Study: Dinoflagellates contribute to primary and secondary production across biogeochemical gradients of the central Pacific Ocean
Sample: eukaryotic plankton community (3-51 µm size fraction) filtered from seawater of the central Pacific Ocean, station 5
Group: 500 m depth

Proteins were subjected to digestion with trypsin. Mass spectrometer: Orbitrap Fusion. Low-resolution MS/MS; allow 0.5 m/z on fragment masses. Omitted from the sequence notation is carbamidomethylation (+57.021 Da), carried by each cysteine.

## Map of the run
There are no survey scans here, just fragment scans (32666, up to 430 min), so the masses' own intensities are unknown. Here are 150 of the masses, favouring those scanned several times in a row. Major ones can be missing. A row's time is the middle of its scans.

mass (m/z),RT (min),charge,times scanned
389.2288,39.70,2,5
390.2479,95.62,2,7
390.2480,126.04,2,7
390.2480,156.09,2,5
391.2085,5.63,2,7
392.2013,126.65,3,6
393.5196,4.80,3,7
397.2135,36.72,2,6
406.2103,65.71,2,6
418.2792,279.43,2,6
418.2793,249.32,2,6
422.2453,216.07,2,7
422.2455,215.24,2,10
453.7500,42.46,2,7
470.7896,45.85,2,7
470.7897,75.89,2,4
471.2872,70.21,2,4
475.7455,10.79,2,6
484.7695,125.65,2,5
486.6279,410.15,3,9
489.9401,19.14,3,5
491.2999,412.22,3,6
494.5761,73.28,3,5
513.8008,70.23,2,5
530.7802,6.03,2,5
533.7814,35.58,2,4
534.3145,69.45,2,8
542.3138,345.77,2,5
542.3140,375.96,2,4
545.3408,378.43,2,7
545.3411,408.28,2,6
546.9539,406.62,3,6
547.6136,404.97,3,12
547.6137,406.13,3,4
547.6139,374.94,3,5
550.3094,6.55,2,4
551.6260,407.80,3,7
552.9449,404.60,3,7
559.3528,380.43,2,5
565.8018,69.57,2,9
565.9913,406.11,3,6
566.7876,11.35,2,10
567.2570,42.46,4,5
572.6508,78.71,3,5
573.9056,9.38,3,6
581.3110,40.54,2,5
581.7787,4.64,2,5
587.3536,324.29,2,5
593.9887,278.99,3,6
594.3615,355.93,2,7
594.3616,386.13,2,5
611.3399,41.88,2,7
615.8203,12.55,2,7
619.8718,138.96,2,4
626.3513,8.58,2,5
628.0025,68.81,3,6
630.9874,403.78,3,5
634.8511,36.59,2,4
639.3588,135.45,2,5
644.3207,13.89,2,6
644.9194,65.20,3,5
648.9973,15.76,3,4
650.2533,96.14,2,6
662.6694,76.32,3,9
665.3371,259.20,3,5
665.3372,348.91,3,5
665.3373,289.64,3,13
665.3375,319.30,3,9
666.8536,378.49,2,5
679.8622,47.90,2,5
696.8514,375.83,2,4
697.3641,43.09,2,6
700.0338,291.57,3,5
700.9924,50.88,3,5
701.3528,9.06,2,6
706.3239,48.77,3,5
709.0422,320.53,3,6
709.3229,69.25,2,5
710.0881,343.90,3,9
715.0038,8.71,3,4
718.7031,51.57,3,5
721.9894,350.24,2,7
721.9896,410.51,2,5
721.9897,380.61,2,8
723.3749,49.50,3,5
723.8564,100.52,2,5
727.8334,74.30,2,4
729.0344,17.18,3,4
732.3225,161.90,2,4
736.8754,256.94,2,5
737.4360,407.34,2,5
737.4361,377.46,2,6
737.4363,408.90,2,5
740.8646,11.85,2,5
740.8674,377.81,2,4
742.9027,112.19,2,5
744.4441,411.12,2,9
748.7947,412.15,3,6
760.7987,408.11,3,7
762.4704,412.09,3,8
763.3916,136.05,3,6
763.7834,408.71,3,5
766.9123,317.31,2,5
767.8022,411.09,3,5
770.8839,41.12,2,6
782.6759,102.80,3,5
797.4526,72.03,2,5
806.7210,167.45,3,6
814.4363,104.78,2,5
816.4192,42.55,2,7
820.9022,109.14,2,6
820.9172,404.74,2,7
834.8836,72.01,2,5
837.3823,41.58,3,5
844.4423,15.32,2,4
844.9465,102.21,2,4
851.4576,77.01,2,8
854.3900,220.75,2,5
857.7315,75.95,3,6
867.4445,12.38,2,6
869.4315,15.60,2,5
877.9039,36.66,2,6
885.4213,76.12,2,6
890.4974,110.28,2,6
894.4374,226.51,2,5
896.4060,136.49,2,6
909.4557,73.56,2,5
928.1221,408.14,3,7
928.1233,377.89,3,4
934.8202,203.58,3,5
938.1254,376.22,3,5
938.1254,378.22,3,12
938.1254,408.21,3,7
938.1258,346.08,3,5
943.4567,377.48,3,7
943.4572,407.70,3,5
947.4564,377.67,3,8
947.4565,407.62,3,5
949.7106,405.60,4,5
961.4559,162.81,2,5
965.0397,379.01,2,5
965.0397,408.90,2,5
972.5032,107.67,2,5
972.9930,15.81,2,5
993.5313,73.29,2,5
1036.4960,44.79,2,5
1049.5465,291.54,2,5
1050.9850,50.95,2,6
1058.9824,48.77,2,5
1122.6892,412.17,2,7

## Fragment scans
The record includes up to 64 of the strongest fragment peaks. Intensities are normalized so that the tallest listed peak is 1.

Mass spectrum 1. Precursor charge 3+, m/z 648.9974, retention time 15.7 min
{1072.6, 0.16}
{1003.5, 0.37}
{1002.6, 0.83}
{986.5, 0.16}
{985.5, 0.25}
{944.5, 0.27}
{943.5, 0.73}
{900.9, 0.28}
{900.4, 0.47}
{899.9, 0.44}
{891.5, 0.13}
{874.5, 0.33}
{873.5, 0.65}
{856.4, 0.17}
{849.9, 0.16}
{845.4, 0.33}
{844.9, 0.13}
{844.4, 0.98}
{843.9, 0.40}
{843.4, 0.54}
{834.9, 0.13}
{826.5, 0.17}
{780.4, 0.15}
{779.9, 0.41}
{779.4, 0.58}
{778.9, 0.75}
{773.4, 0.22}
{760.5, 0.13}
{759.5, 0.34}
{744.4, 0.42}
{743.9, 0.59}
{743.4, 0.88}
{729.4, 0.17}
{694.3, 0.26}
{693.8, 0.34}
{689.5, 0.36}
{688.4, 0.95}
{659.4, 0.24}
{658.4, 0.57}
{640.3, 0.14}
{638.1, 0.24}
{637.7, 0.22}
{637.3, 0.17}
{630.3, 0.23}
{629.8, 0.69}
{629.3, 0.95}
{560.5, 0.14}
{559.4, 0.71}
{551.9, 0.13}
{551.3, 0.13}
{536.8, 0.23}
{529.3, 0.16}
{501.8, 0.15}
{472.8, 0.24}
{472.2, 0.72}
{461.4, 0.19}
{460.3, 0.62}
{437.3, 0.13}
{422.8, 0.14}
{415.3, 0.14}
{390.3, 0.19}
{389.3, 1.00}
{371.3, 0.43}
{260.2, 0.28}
Best hit: TQDTLVDAVENAEVAEIK
Match confidence: 0.99
Fragment annotation:
389.3: y3
844.4: b8
629.3: b12++
688.4: y6
743.4: b14++
1002.6: y9
778.9: b15++
943.5: b9
472.2: b9++
559.4: y5
873.5: y8
460.3: y4
658.4: b6
843.4: b16++
900.4: b17++
1003.5: y9 iso1
689.5: y6 iso1
759.5: y7
693.8: y13++ or b13++
874.5: y8 iso1
260.2: y2
944.5: b9 iso1
985.5: y9-NH3
659.4: b6 iso1
536.8: b10++
773.4: b7
390.3: y3 iso1
461.4: y4 iso1
826.5: b8-H2O
856.4: y8-NH3
986.5: y9-NH3 iso1
1072.6: b10
501.8: y9++
640.3: b6-H2O
560.5: y5 iso1
760.5: y7 iso1
437.3: y8++
551.3: y10++

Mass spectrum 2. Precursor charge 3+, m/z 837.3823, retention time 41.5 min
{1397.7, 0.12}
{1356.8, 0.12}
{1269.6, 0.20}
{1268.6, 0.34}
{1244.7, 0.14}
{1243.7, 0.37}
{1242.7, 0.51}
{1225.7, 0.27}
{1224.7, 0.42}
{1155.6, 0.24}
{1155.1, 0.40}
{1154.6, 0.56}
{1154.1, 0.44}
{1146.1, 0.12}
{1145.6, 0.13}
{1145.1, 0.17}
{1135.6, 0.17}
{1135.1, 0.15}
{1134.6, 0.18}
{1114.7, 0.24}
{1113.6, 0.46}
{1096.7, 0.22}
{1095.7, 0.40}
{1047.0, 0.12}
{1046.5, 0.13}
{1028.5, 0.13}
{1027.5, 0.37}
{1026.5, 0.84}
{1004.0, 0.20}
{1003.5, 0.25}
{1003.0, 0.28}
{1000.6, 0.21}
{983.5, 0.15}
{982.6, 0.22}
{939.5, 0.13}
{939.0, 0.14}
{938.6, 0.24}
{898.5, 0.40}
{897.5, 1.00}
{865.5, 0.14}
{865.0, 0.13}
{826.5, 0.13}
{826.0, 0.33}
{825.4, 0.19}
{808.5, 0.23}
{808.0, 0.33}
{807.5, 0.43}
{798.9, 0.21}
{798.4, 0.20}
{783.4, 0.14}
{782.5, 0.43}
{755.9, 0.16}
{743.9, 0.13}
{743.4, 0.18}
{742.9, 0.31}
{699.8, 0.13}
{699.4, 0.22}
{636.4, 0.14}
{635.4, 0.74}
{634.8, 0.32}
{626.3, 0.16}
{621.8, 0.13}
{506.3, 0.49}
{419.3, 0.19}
Best hit: EIETYHNLLEGGQEDFESSGAGK
Match confidence: 0.99
Fragment annotation:
897.5: y9
1026.5: y10
635.4: y7
1154.6: y11
1242.7: b10
506.3: y6
1113.6: b9
1154.1: b21++
807.5: b14++
782.5: y8
1224.7: b10-H2O
898.5: y9 iso1
1095.7: b9-H2O
1027.5: y10 iso1
1243.7: b10 iso1
1268.6: y13
634.8: y13++
742.9: b13++
1003.0: b17++
1114.7: b9 iso1
699.4: y14++
982.6: b8-H2O
1000.6: b8
1269.6: y13 iso1
798.4: b14-H2O++
419.3: y5
1134.6: y21++
1145.1: b21-H2O++
755.9: y15++
783.4: y8 iso1
1046.5: b18++
621.8: b10++
865.0: b15++
1397.7: y14
1356.8: b12

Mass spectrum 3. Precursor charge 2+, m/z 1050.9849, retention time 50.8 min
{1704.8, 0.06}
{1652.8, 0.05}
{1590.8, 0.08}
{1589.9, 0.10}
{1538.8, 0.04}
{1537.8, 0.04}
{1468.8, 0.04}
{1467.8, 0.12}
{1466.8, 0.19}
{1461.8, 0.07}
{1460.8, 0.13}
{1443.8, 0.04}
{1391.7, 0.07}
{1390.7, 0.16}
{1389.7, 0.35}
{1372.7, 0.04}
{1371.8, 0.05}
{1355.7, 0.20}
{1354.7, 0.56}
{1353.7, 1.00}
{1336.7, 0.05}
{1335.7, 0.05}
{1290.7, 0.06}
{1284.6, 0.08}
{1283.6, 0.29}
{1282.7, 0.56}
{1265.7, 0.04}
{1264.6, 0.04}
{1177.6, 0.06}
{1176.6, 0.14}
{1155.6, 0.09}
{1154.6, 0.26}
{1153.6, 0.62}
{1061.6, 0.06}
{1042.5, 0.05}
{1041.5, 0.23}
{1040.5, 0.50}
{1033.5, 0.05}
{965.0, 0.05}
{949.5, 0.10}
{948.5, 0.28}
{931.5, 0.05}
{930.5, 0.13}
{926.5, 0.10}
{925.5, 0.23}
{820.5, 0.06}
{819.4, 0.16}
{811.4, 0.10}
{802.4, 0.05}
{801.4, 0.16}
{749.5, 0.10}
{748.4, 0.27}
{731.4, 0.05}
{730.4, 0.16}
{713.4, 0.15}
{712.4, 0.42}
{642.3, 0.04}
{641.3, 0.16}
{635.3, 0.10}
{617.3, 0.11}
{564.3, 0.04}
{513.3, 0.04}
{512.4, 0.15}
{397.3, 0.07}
Best hit: TAFEDAIAELDNVAEDSYK
Match confidence: 0.99
Fragment annotation:
1353.7: y12
1153.6: y10
1354.7: y12 iso1
1282.7: y11
1040.5: y9
712.4: y6
1389.7: b13
1283.6: y11 iso1
948.5: b9
748.4: b7
1154.6: y10 iso1
1041.5: y9 iso1
925.5: y8
1466.8: y13
1390.7: b13 iso1
641.3: y5
819.4: b8
801.4: b8-H2O
730.4: b7-H2O
713.4: y6 iso1
512.4: y4
1176.6: b11
1460.8: b14
930.5: b9-H2O
1467.8: y13 iso1
617.3: b6-H2O
1589.9: b15
926.5: y8 iso1
949.5: b9 iso1
635.3: b6
811.4: y7
749.5: b7 iso1
1590.8: b15 iso1
397.3: y3
1461.8: b14 iso1
1290.7: b12
1704.8: b16
1177.6: b11 iso1
1061.6: b10
820.5: b8 iso1
965.0: y17++
1335.7: y12-H2O
1033.5: a10
1371.8: b13-H2O
1652.8: y15
642.3: y5 iso1
1537.8: y14
1264.6: y11-H2O
564.3: b5
1443.8: b14-NH3
1538.8: y14 iso1
513.3: y4 iso1

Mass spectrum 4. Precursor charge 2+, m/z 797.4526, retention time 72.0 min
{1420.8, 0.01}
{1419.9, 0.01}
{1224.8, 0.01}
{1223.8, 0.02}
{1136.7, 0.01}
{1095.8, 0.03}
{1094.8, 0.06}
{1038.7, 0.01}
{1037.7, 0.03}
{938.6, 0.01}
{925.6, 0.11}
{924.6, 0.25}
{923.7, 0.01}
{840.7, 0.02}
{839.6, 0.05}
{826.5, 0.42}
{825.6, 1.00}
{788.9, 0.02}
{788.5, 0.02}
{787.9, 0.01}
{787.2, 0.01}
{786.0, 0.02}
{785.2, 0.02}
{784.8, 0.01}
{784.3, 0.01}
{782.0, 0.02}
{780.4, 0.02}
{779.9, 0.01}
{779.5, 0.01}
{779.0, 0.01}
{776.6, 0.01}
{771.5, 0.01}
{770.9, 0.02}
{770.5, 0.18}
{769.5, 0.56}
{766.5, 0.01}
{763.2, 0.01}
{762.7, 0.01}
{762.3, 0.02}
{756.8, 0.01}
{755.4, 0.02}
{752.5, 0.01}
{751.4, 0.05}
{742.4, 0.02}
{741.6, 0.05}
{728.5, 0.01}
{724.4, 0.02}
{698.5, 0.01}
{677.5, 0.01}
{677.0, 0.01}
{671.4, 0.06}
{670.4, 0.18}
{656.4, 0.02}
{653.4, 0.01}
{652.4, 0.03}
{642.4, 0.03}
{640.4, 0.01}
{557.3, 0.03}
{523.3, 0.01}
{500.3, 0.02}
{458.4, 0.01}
Best hit: AAVEEGVLPGGGVALVR
Match confidence: 0.95
Fragment annotation:
825.6: y9
769.5: b8
826.5: y9 iso1
770.5: b8 iso1
1094.8: y12
741.6: a8
751.4: b8-H2O
1095.8: y12 iso1
557.3: b6
500.3: b5
656.4: b7
752.5: b8-H2O iso1

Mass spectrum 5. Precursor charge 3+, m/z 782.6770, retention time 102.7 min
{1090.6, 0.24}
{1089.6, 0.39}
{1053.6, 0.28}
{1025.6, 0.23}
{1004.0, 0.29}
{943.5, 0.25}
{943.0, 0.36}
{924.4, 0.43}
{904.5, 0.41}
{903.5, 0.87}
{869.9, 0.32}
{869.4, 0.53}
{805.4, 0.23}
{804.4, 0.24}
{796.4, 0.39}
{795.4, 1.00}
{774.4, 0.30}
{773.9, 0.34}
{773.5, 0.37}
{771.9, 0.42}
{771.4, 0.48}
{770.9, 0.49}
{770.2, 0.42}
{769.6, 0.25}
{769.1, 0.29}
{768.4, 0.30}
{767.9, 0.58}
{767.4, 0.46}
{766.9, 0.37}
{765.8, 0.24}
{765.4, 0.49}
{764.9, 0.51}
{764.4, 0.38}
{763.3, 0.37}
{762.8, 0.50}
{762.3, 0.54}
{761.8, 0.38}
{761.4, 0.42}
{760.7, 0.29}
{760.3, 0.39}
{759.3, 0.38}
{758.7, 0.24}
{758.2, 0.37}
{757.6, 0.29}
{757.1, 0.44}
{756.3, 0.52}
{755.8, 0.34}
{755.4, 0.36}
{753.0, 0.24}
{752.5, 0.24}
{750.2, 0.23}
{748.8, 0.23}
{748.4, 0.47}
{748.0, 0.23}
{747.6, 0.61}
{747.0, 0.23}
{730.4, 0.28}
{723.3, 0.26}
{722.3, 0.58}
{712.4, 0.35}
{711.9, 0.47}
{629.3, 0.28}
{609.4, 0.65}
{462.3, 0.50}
Best hit: AFVHWYVGEGM[Oxidation]EEGEFSEAR
Match confidence: 0.90
Fragment annotation:
795.4: y7
903.5: b7
609.4: y5
722.3: y13++
869.4: b15++
462.3: y4
711.9: b12++
924.4: y8
904.5: b7 iso1
796.4: y7 iso1
1089.6: b9
943.0: b16++
629.3: y11++
1053.6: y9
804.4: b6
1090.6: b9 iso1

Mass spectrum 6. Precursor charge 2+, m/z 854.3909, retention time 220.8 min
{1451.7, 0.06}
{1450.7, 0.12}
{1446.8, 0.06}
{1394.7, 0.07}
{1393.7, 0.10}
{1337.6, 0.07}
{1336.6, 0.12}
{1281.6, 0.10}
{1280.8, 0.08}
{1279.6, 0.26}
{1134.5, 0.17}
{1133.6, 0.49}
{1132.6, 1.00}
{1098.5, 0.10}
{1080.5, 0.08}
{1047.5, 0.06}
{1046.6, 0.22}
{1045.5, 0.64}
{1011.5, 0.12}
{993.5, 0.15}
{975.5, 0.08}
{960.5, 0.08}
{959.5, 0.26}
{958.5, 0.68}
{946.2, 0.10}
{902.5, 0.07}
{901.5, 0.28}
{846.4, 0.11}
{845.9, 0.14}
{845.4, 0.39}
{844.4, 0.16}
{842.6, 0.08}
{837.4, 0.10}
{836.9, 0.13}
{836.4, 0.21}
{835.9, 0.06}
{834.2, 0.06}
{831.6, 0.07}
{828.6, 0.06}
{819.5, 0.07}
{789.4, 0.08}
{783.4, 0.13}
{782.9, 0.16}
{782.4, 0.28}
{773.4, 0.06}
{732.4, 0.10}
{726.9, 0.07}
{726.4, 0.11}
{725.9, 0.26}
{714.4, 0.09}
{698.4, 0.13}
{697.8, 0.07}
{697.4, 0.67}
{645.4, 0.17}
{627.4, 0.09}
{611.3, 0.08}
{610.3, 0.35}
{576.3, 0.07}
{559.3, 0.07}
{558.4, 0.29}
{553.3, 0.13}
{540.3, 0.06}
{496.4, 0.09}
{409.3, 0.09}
Best hit: GSLGGGFSSGGFSGGSFSR
Match confidence: 0.99
Fragment annotation:
1132.6: y12
958.5: y10
697.4: y7
1045.5: y11
1133.6: y12 iso1
845.4: precursor-H2O++
610.3: y6
558.4: b7-H2O
782.4: y17++
901.5: y9
725.9: y16++
959.5: y10 iso1
1279.6: y13
1046.6: y11 iso1
836.4: a11
645.4: b8-H2O
844.4: y8
993.5: b12-H2O
553.3: y5
1336.6: y14
1011.5: b12
1450.7: y16
732.4: b9-H2O
1098.5: b13
1281.6: b16-H2O
1393.7: y15
496.4: y4
409.3: y3
1080.5: b13-H2O
611.3: y6 iso1
1280.8: y13 iso1
789.4: b10-H2O
902.5: y9 iso1
1337.6: y14 iso1
576.3: b7
1394.7: y15 iso1
1446.8: b17
773.4: y17-H2O++
1451.7: y16 iso1

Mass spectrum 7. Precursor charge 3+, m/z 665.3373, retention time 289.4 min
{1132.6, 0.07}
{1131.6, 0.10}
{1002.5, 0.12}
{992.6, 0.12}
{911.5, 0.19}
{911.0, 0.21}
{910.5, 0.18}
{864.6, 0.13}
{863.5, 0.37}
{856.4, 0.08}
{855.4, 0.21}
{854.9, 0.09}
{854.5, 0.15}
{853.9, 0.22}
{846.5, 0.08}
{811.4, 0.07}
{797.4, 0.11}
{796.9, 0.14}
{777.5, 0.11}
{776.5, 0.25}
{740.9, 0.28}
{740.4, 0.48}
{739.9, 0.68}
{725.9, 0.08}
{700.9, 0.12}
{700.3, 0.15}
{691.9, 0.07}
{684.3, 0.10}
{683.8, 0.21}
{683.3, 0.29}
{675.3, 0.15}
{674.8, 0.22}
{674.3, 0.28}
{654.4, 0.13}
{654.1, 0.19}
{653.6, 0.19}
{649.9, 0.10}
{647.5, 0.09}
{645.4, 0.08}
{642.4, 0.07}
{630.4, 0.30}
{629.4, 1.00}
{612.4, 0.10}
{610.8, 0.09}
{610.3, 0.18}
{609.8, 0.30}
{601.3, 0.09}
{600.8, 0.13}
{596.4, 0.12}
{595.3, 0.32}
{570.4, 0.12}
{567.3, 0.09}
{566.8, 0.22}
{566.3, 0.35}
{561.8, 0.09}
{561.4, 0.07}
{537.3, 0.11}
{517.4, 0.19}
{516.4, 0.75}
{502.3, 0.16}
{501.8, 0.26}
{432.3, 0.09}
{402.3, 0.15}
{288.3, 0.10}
Best hit: THNLEPYFESFINNLR
Match confidence: 0.90
Fragment annotation:
629.4: y5
516.4: y4
739.9: b12++
863.5: y7
566.3: b9++
595.3: b5
609.8: b10++
630.4: y5 iso1
683.3: b11++
674.3: b6-H2O or b11-H2O++
501.8: b8++
776.5: y6
853.9: b14++
855.4: b7
517.4: y4 iso1
910.5: b15++
402.3: y3
700.3: y11++
796.9: b13++
864.6: y7 iso1
600.8: b10-H2O++
992.6: y8
570.4: y9++
596.4: b5 iso1
1002.5: b8
777.5: y6 iso1
288.3: y2
612.4: y5-NH3
1131.6: b9
432.3: y7++
856.4: b7 iso1
846.5: y7-NH3
1132.6: b9 iso1
561.4: y9-H2O++

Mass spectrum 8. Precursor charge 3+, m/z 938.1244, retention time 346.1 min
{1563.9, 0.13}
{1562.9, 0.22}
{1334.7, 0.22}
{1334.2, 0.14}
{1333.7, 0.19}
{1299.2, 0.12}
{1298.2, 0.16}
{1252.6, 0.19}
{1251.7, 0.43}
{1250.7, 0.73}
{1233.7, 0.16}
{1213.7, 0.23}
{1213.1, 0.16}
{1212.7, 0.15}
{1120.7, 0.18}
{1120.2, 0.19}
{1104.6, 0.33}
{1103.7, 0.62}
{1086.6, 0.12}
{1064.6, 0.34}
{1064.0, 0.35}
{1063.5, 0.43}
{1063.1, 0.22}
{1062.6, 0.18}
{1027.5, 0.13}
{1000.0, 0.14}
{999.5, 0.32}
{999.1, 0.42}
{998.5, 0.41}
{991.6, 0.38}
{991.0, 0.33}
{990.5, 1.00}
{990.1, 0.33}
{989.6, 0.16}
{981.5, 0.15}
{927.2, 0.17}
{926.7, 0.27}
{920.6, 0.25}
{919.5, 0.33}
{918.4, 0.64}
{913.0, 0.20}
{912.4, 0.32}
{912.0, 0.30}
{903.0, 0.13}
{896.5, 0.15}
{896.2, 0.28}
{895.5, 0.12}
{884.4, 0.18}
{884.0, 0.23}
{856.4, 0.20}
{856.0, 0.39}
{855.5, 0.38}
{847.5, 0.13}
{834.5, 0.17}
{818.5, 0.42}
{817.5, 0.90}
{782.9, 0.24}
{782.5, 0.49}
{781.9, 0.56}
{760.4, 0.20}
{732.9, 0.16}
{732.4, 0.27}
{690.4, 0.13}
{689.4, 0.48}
Best hit: AGPYGQLFRPDNFVFGQTGAGNNWAK
Match confidence: 0.99
Fragment annotation:
990.5: b9
817.5: y8
1250.7: y12
918.4: y9
1103.7: y11
781.9: b14++
689.4: y6
1063.5: y19++
1251.7: y12 iso1
818.5: y8 iso1
998.5: b18++
855.5: b15++
990.1: y18++
1104.6: y11 iso1
919.5: y9 iso1
912.4: y17++
732.4: b13++
884.0: b16++
1562.9: b14
760.4: y7
1120.2: y20++
1333.7: b25++ or y24-H2O++
1062.6: b20++
834.5: b8
1298.2: b24++
989.6: b18-H2O++
1212.7: y22++
690.4: y6 iso1
1563.9: b14 iso1
903.0: y17-H2O++
895.5: y24+++

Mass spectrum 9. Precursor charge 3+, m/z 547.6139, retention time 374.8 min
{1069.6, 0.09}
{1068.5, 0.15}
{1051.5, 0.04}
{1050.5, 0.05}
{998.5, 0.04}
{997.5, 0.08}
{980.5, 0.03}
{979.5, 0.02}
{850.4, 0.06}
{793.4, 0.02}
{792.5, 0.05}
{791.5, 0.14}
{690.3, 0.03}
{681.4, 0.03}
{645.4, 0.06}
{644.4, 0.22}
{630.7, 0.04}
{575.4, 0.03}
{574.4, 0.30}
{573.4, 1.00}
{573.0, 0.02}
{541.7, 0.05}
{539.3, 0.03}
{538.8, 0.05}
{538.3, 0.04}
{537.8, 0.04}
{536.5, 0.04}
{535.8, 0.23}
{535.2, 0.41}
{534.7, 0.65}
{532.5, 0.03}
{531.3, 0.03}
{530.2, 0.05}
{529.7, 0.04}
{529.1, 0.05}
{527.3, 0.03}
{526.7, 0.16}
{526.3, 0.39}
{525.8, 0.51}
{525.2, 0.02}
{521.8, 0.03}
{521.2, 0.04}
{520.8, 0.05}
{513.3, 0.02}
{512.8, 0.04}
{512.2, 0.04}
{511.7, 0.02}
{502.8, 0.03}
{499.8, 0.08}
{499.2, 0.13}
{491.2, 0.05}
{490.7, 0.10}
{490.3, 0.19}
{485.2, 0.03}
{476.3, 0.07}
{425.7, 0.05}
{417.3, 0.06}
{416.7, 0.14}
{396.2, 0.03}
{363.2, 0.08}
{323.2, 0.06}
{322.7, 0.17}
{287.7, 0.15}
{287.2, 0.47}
Best hit: LHFFM[Oxidation]TGFAPLTSR
Match confidence: 0.99
Fragment annotation:
573.4: y5
534.7: b9++
525.8: b9-H2O++
287.2: y5++
574.4: y5 iso1
644.4: y6
490.3: b8-H2O++
322.7: y6++
1068.5: b9
416.7: b7-H2O++
791.5: y7
499.2: b8++
1069.6: b9 iso1
997.5: b8
363.2: y3
476.3: y4
645.4: y6 iso1
850.4: b7
1050.5: b9-H2O
425.7: b7++
792.5: y7 iso1
1051.5: b9-H2O iso1
998.5: b8 iso1
396.2: y7++
690.3: b12++

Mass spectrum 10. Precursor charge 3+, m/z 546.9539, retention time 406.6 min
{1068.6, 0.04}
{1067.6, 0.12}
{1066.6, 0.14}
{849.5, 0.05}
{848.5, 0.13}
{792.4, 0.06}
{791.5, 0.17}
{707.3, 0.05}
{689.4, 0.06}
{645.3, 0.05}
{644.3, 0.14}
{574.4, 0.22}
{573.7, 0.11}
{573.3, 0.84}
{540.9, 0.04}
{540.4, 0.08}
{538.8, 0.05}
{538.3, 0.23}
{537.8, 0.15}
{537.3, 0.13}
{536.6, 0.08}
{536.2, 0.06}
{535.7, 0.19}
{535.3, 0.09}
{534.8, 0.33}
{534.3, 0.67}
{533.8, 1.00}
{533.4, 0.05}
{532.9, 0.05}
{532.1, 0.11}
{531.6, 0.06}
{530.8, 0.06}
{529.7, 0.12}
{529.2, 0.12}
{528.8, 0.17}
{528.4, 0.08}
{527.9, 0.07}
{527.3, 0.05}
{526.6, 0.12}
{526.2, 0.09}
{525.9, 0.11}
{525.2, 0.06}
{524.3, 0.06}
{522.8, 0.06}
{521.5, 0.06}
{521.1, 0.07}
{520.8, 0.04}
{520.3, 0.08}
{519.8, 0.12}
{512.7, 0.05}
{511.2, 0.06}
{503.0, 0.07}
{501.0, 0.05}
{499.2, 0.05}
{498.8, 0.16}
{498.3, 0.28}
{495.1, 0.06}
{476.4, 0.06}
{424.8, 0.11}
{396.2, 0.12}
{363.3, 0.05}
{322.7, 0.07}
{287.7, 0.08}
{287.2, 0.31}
Best hit: LHFFM[Oxidation]VGFAPLTSR
Match confidence: 0.98
Fragment annotation:
533.8: b9++
573.3: y5
287.2: y5++
498.3: b8++
791.5: y7 or b6
644.3: y6
1066.6: b9
848.5: b7 or y8
396.2: y7++ or b6++
424.8: b7++ or y8++
689.4: b12++
476.4: y4
645.3: y6 iso1
363.3: y3

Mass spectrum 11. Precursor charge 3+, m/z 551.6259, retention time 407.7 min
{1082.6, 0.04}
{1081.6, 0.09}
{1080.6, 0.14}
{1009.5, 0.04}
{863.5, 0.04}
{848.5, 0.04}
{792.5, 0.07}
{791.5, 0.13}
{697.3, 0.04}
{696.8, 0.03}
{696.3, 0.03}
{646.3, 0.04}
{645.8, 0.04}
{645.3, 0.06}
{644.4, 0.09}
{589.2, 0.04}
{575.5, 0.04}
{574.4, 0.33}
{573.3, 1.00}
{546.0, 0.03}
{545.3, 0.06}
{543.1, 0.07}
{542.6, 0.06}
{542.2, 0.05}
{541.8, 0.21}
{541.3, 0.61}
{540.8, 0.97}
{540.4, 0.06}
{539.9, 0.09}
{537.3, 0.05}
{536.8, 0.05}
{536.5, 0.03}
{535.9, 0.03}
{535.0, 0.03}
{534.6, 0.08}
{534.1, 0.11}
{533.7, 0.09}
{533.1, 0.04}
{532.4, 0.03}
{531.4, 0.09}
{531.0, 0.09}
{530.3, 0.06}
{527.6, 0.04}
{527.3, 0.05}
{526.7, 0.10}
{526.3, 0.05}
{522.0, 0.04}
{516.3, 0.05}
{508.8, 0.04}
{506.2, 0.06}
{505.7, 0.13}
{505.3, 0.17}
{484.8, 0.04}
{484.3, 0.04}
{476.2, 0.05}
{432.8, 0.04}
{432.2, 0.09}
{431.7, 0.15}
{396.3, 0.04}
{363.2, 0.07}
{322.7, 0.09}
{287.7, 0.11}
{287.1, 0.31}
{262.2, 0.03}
Best hit: LHFFM[Oxidation]IGFAPLTSR
Match confidence: 0.99
Fragment annotation:
573.3: y5
540.8: b9++
574.4: y5 iso1
287.1: y5++
505.3: b8++
431.7: b7++
1080.6: b9
791.5: y7
322.7: y6++
644.4: y6
1081.6: b9 iso1
792.5: y7 iso1
363.2: y3
545.3: b4
476.2: y4
645.8: b11++
848.5: y8
396.3: y7++
1009.5: b8
262.2: y2

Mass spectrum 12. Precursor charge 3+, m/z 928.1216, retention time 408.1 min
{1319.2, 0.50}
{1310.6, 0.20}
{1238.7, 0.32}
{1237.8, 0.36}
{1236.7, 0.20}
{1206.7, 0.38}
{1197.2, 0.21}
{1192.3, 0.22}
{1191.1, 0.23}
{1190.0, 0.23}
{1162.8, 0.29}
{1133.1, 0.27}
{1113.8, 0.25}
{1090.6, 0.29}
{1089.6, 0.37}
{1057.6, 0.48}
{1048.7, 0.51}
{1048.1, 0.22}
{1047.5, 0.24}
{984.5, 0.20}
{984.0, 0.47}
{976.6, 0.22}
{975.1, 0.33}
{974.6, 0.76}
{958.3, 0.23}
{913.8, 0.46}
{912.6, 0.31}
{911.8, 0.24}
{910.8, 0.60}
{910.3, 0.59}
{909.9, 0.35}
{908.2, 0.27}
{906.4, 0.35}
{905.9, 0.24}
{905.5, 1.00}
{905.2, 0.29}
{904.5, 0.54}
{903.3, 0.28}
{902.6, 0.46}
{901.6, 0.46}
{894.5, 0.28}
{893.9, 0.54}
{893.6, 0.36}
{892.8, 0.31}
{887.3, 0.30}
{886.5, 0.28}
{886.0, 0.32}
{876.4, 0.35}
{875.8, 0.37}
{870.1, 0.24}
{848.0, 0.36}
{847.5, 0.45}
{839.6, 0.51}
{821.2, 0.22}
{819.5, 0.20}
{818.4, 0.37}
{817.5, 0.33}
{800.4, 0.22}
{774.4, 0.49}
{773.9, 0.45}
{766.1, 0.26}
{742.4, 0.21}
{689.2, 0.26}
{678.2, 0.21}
Best hit: AGPFGQLFRPDNFVFGQSGAGNNWAK
Match confidence: 0.90
Fragment annotation:
974.6: b9
904.5: y9
847.5: b15++
773.9: b14++
818.4: b8
1089.6: y11
876.4: b16++
817.5: y8
905.2: y17++
1090.6: y11 iso1
886.5: y9-H2O
1133.1: b22++
689.2: y6
1047.5: b20++ or y19-H2O++
1190.0: b23++
800.4: y8-NH3 or b8-H2O
819.5: b8 iso1
1236.7: y12

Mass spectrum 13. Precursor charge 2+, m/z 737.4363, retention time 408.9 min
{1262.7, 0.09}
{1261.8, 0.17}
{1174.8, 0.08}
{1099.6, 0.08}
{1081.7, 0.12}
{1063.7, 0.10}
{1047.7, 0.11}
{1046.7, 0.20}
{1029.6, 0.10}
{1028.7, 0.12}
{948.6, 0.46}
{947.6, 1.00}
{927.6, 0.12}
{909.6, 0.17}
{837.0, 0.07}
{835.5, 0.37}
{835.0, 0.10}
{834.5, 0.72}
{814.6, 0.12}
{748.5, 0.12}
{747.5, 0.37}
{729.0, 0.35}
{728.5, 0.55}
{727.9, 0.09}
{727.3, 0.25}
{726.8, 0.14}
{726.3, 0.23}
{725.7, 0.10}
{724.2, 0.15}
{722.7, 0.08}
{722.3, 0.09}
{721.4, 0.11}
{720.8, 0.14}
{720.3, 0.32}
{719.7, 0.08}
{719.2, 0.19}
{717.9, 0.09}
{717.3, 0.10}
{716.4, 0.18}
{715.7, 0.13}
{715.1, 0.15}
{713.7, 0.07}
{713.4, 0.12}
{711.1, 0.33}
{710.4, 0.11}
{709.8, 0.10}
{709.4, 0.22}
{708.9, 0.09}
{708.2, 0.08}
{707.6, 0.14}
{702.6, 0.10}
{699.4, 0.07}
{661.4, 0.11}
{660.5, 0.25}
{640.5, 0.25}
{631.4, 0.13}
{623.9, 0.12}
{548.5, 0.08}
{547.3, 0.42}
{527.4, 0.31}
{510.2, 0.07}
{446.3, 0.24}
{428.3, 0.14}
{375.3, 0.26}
Best hit: LVSQVISSLTASLR
Match confidence: 0.99
Fragment annotation:
947.6: y9
834.5: y8
728.5: precursor-H2O++
948.6: y9 iso1
547.3: y5
747.5: y7
527.4: b5
375.3: y3
640.5: b6
660.5: y6
727.3: b7
446.3: y4
709.4: b7-H2O
1046.7: y10
1261.8: y12
909.6: b9-H2O
428.3: b4
631.4: y12++
748.5: y7 iso1
1081.7: b11-H2O
927.6: b9
1028.7: b10
814.6: b8
1047.7: y10 iso1
661.4: y6 iso1
1262.7: y12 iso1
1099.6: b11
548.5: y5 iso1
1174.8: y11
699.4: a7
510.2: b5-NH3

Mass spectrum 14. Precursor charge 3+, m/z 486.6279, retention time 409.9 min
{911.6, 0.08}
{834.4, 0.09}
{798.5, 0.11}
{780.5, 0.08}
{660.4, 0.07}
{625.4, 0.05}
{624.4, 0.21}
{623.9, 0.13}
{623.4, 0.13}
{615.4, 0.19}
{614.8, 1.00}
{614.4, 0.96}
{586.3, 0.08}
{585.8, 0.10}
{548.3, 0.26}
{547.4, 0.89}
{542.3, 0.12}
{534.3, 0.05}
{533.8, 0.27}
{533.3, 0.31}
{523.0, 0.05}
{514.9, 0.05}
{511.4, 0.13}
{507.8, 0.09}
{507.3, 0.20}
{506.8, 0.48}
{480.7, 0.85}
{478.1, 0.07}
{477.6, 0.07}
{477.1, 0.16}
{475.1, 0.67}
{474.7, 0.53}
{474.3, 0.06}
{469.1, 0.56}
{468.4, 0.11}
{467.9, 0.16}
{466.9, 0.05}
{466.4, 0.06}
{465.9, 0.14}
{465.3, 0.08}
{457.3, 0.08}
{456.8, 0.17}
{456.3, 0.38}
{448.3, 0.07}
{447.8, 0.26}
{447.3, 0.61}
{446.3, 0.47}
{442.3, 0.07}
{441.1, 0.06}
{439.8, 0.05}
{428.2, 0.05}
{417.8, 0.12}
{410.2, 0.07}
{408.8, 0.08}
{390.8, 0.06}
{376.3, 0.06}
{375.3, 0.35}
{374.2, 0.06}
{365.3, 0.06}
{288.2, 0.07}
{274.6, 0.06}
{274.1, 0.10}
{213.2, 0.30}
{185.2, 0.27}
Best hit: LVAQVISSLTASLR
Match confidence: 0.98
Fragment annotation:
547.4: y5
480.7: precursor-H2O+++
447.3: b9-H2O++
474.7: y9++
506.8: b10++
446.3: y4
456.3: b9++
375.3: y3
533.3: b11-H2O++
213.2: b2
185.2: a2
548.3: y5 iso1
624.4: b6
511.4: b5
623.4: y12++
542.3: b11++
417.8: y8++
798.5: b8
585.8: b12++
274.1: y5++
834.4: y8
911.6: b9
465.3: y9-H2O++
780.5: b8-H2O
408.8: y8-H2O++
660.4: y6
288.2: y2
390.8: b8-H2O++
374.2: y7++
365.3: y7-H2O++
376.3: y3 iso1
514.9: y10-H2O++
625.4: b6 iso1

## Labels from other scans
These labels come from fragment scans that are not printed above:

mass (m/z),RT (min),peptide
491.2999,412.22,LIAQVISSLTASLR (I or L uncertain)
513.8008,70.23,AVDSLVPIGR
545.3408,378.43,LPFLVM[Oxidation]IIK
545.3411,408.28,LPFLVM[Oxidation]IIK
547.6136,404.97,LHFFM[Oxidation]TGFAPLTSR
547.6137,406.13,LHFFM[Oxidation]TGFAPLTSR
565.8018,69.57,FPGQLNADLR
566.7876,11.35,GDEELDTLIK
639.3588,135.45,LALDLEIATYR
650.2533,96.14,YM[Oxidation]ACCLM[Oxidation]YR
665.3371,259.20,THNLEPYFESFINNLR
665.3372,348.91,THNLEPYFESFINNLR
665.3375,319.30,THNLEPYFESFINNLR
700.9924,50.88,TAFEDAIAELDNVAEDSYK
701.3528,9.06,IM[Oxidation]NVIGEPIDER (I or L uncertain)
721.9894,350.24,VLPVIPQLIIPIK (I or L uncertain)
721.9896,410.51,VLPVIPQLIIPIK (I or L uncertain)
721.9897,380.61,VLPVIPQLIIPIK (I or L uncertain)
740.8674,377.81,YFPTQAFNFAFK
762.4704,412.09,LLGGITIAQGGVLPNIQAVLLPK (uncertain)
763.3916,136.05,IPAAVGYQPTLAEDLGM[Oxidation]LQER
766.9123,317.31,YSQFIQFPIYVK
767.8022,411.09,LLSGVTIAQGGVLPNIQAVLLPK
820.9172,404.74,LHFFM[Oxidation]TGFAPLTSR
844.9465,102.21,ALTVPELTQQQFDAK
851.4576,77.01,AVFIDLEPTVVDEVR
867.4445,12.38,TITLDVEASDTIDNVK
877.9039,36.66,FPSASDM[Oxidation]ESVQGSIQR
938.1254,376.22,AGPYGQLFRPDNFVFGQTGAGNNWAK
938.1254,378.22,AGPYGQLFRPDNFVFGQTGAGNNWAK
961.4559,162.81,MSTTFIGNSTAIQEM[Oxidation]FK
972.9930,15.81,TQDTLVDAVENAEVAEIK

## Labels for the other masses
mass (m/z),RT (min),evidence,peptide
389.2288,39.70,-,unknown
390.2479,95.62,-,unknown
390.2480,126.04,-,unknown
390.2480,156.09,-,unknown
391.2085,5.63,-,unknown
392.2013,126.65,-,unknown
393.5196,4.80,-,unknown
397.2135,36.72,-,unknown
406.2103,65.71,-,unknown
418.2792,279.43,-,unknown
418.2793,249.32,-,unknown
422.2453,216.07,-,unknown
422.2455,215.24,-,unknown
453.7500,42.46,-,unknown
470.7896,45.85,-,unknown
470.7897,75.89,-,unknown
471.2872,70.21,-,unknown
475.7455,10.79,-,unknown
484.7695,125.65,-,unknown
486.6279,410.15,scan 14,LVAQVISSLTASLR
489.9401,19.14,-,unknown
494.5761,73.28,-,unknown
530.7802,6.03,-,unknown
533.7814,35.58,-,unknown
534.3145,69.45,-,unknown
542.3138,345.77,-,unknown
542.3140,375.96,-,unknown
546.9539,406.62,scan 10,LHFFM[Oxidation]VGFAPLTSR
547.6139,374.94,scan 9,LHFFM[Oxidation]TGFAPLTSR
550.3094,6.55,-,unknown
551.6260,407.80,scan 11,LHFFM[Oxidation]IGFAPLTSR
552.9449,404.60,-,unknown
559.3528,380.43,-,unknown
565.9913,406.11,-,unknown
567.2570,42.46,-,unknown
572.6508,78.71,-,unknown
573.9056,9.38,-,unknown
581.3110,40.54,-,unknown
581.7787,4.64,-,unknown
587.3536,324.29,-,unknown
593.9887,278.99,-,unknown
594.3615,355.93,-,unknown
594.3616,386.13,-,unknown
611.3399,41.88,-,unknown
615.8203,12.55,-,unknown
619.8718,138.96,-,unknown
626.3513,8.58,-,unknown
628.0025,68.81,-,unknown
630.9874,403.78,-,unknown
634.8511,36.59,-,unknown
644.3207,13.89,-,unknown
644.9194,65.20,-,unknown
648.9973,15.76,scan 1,TQDTLVDAVENAEVAEIK
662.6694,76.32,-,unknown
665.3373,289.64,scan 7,THNLEPYFESFINNLR
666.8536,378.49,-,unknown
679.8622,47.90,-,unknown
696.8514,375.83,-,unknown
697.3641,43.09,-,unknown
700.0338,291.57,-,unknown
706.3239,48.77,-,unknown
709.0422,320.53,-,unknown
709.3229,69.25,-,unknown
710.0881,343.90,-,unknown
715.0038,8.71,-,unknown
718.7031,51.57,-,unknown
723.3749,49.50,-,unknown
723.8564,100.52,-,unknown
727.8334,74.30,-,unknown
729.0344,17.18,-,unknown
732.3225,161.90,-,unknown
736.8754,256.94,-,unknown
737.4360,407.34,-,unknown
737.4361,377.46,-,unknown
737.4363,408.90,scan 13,LVSQVISSLTASLR
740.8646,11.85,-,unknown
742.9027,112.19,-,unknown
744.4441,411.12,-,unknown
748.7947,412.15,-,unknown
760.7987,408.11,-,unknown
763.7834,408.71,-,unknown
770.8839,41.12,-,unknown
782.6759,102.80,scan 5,AFVHWYVGEGM[Oxidation]EEGEFSEAR
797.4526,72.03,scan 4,AAVEEGVLPGGGVALVR
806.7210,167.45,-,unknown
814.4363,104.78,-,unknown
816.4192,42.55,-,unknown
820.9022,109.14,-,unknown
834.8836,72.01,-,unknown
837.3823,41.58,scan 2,EIETYHNLLEGGQEDFESSGAGK
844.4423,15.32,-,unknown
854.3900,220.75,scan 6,GSLGGGFSSGGFSGGSFSR
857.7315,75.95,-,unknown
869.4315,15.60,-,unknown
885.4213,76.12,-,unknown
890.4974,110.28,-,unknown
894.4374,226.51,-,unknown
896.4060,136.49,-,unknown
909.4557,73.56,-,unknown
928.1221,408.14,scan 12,AGPFGQLFRPDNFVFGQSGAGNNWAK
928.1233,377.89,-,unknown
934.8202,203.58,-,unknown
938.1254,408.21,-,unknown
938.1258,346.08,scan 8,AGPYGQLFRPDNFVFGQTGAGNNWAK
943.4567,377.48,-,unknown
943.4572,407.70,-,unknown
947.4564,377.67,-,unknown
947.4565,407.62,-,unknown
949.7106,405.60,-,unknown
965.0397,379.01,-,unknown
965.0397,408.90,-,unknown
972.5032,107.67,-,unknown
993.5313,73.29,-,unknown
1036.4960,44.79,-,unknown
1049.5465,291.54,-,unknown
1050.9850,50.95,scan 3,TAFEDAIAELDNVAEDSYK
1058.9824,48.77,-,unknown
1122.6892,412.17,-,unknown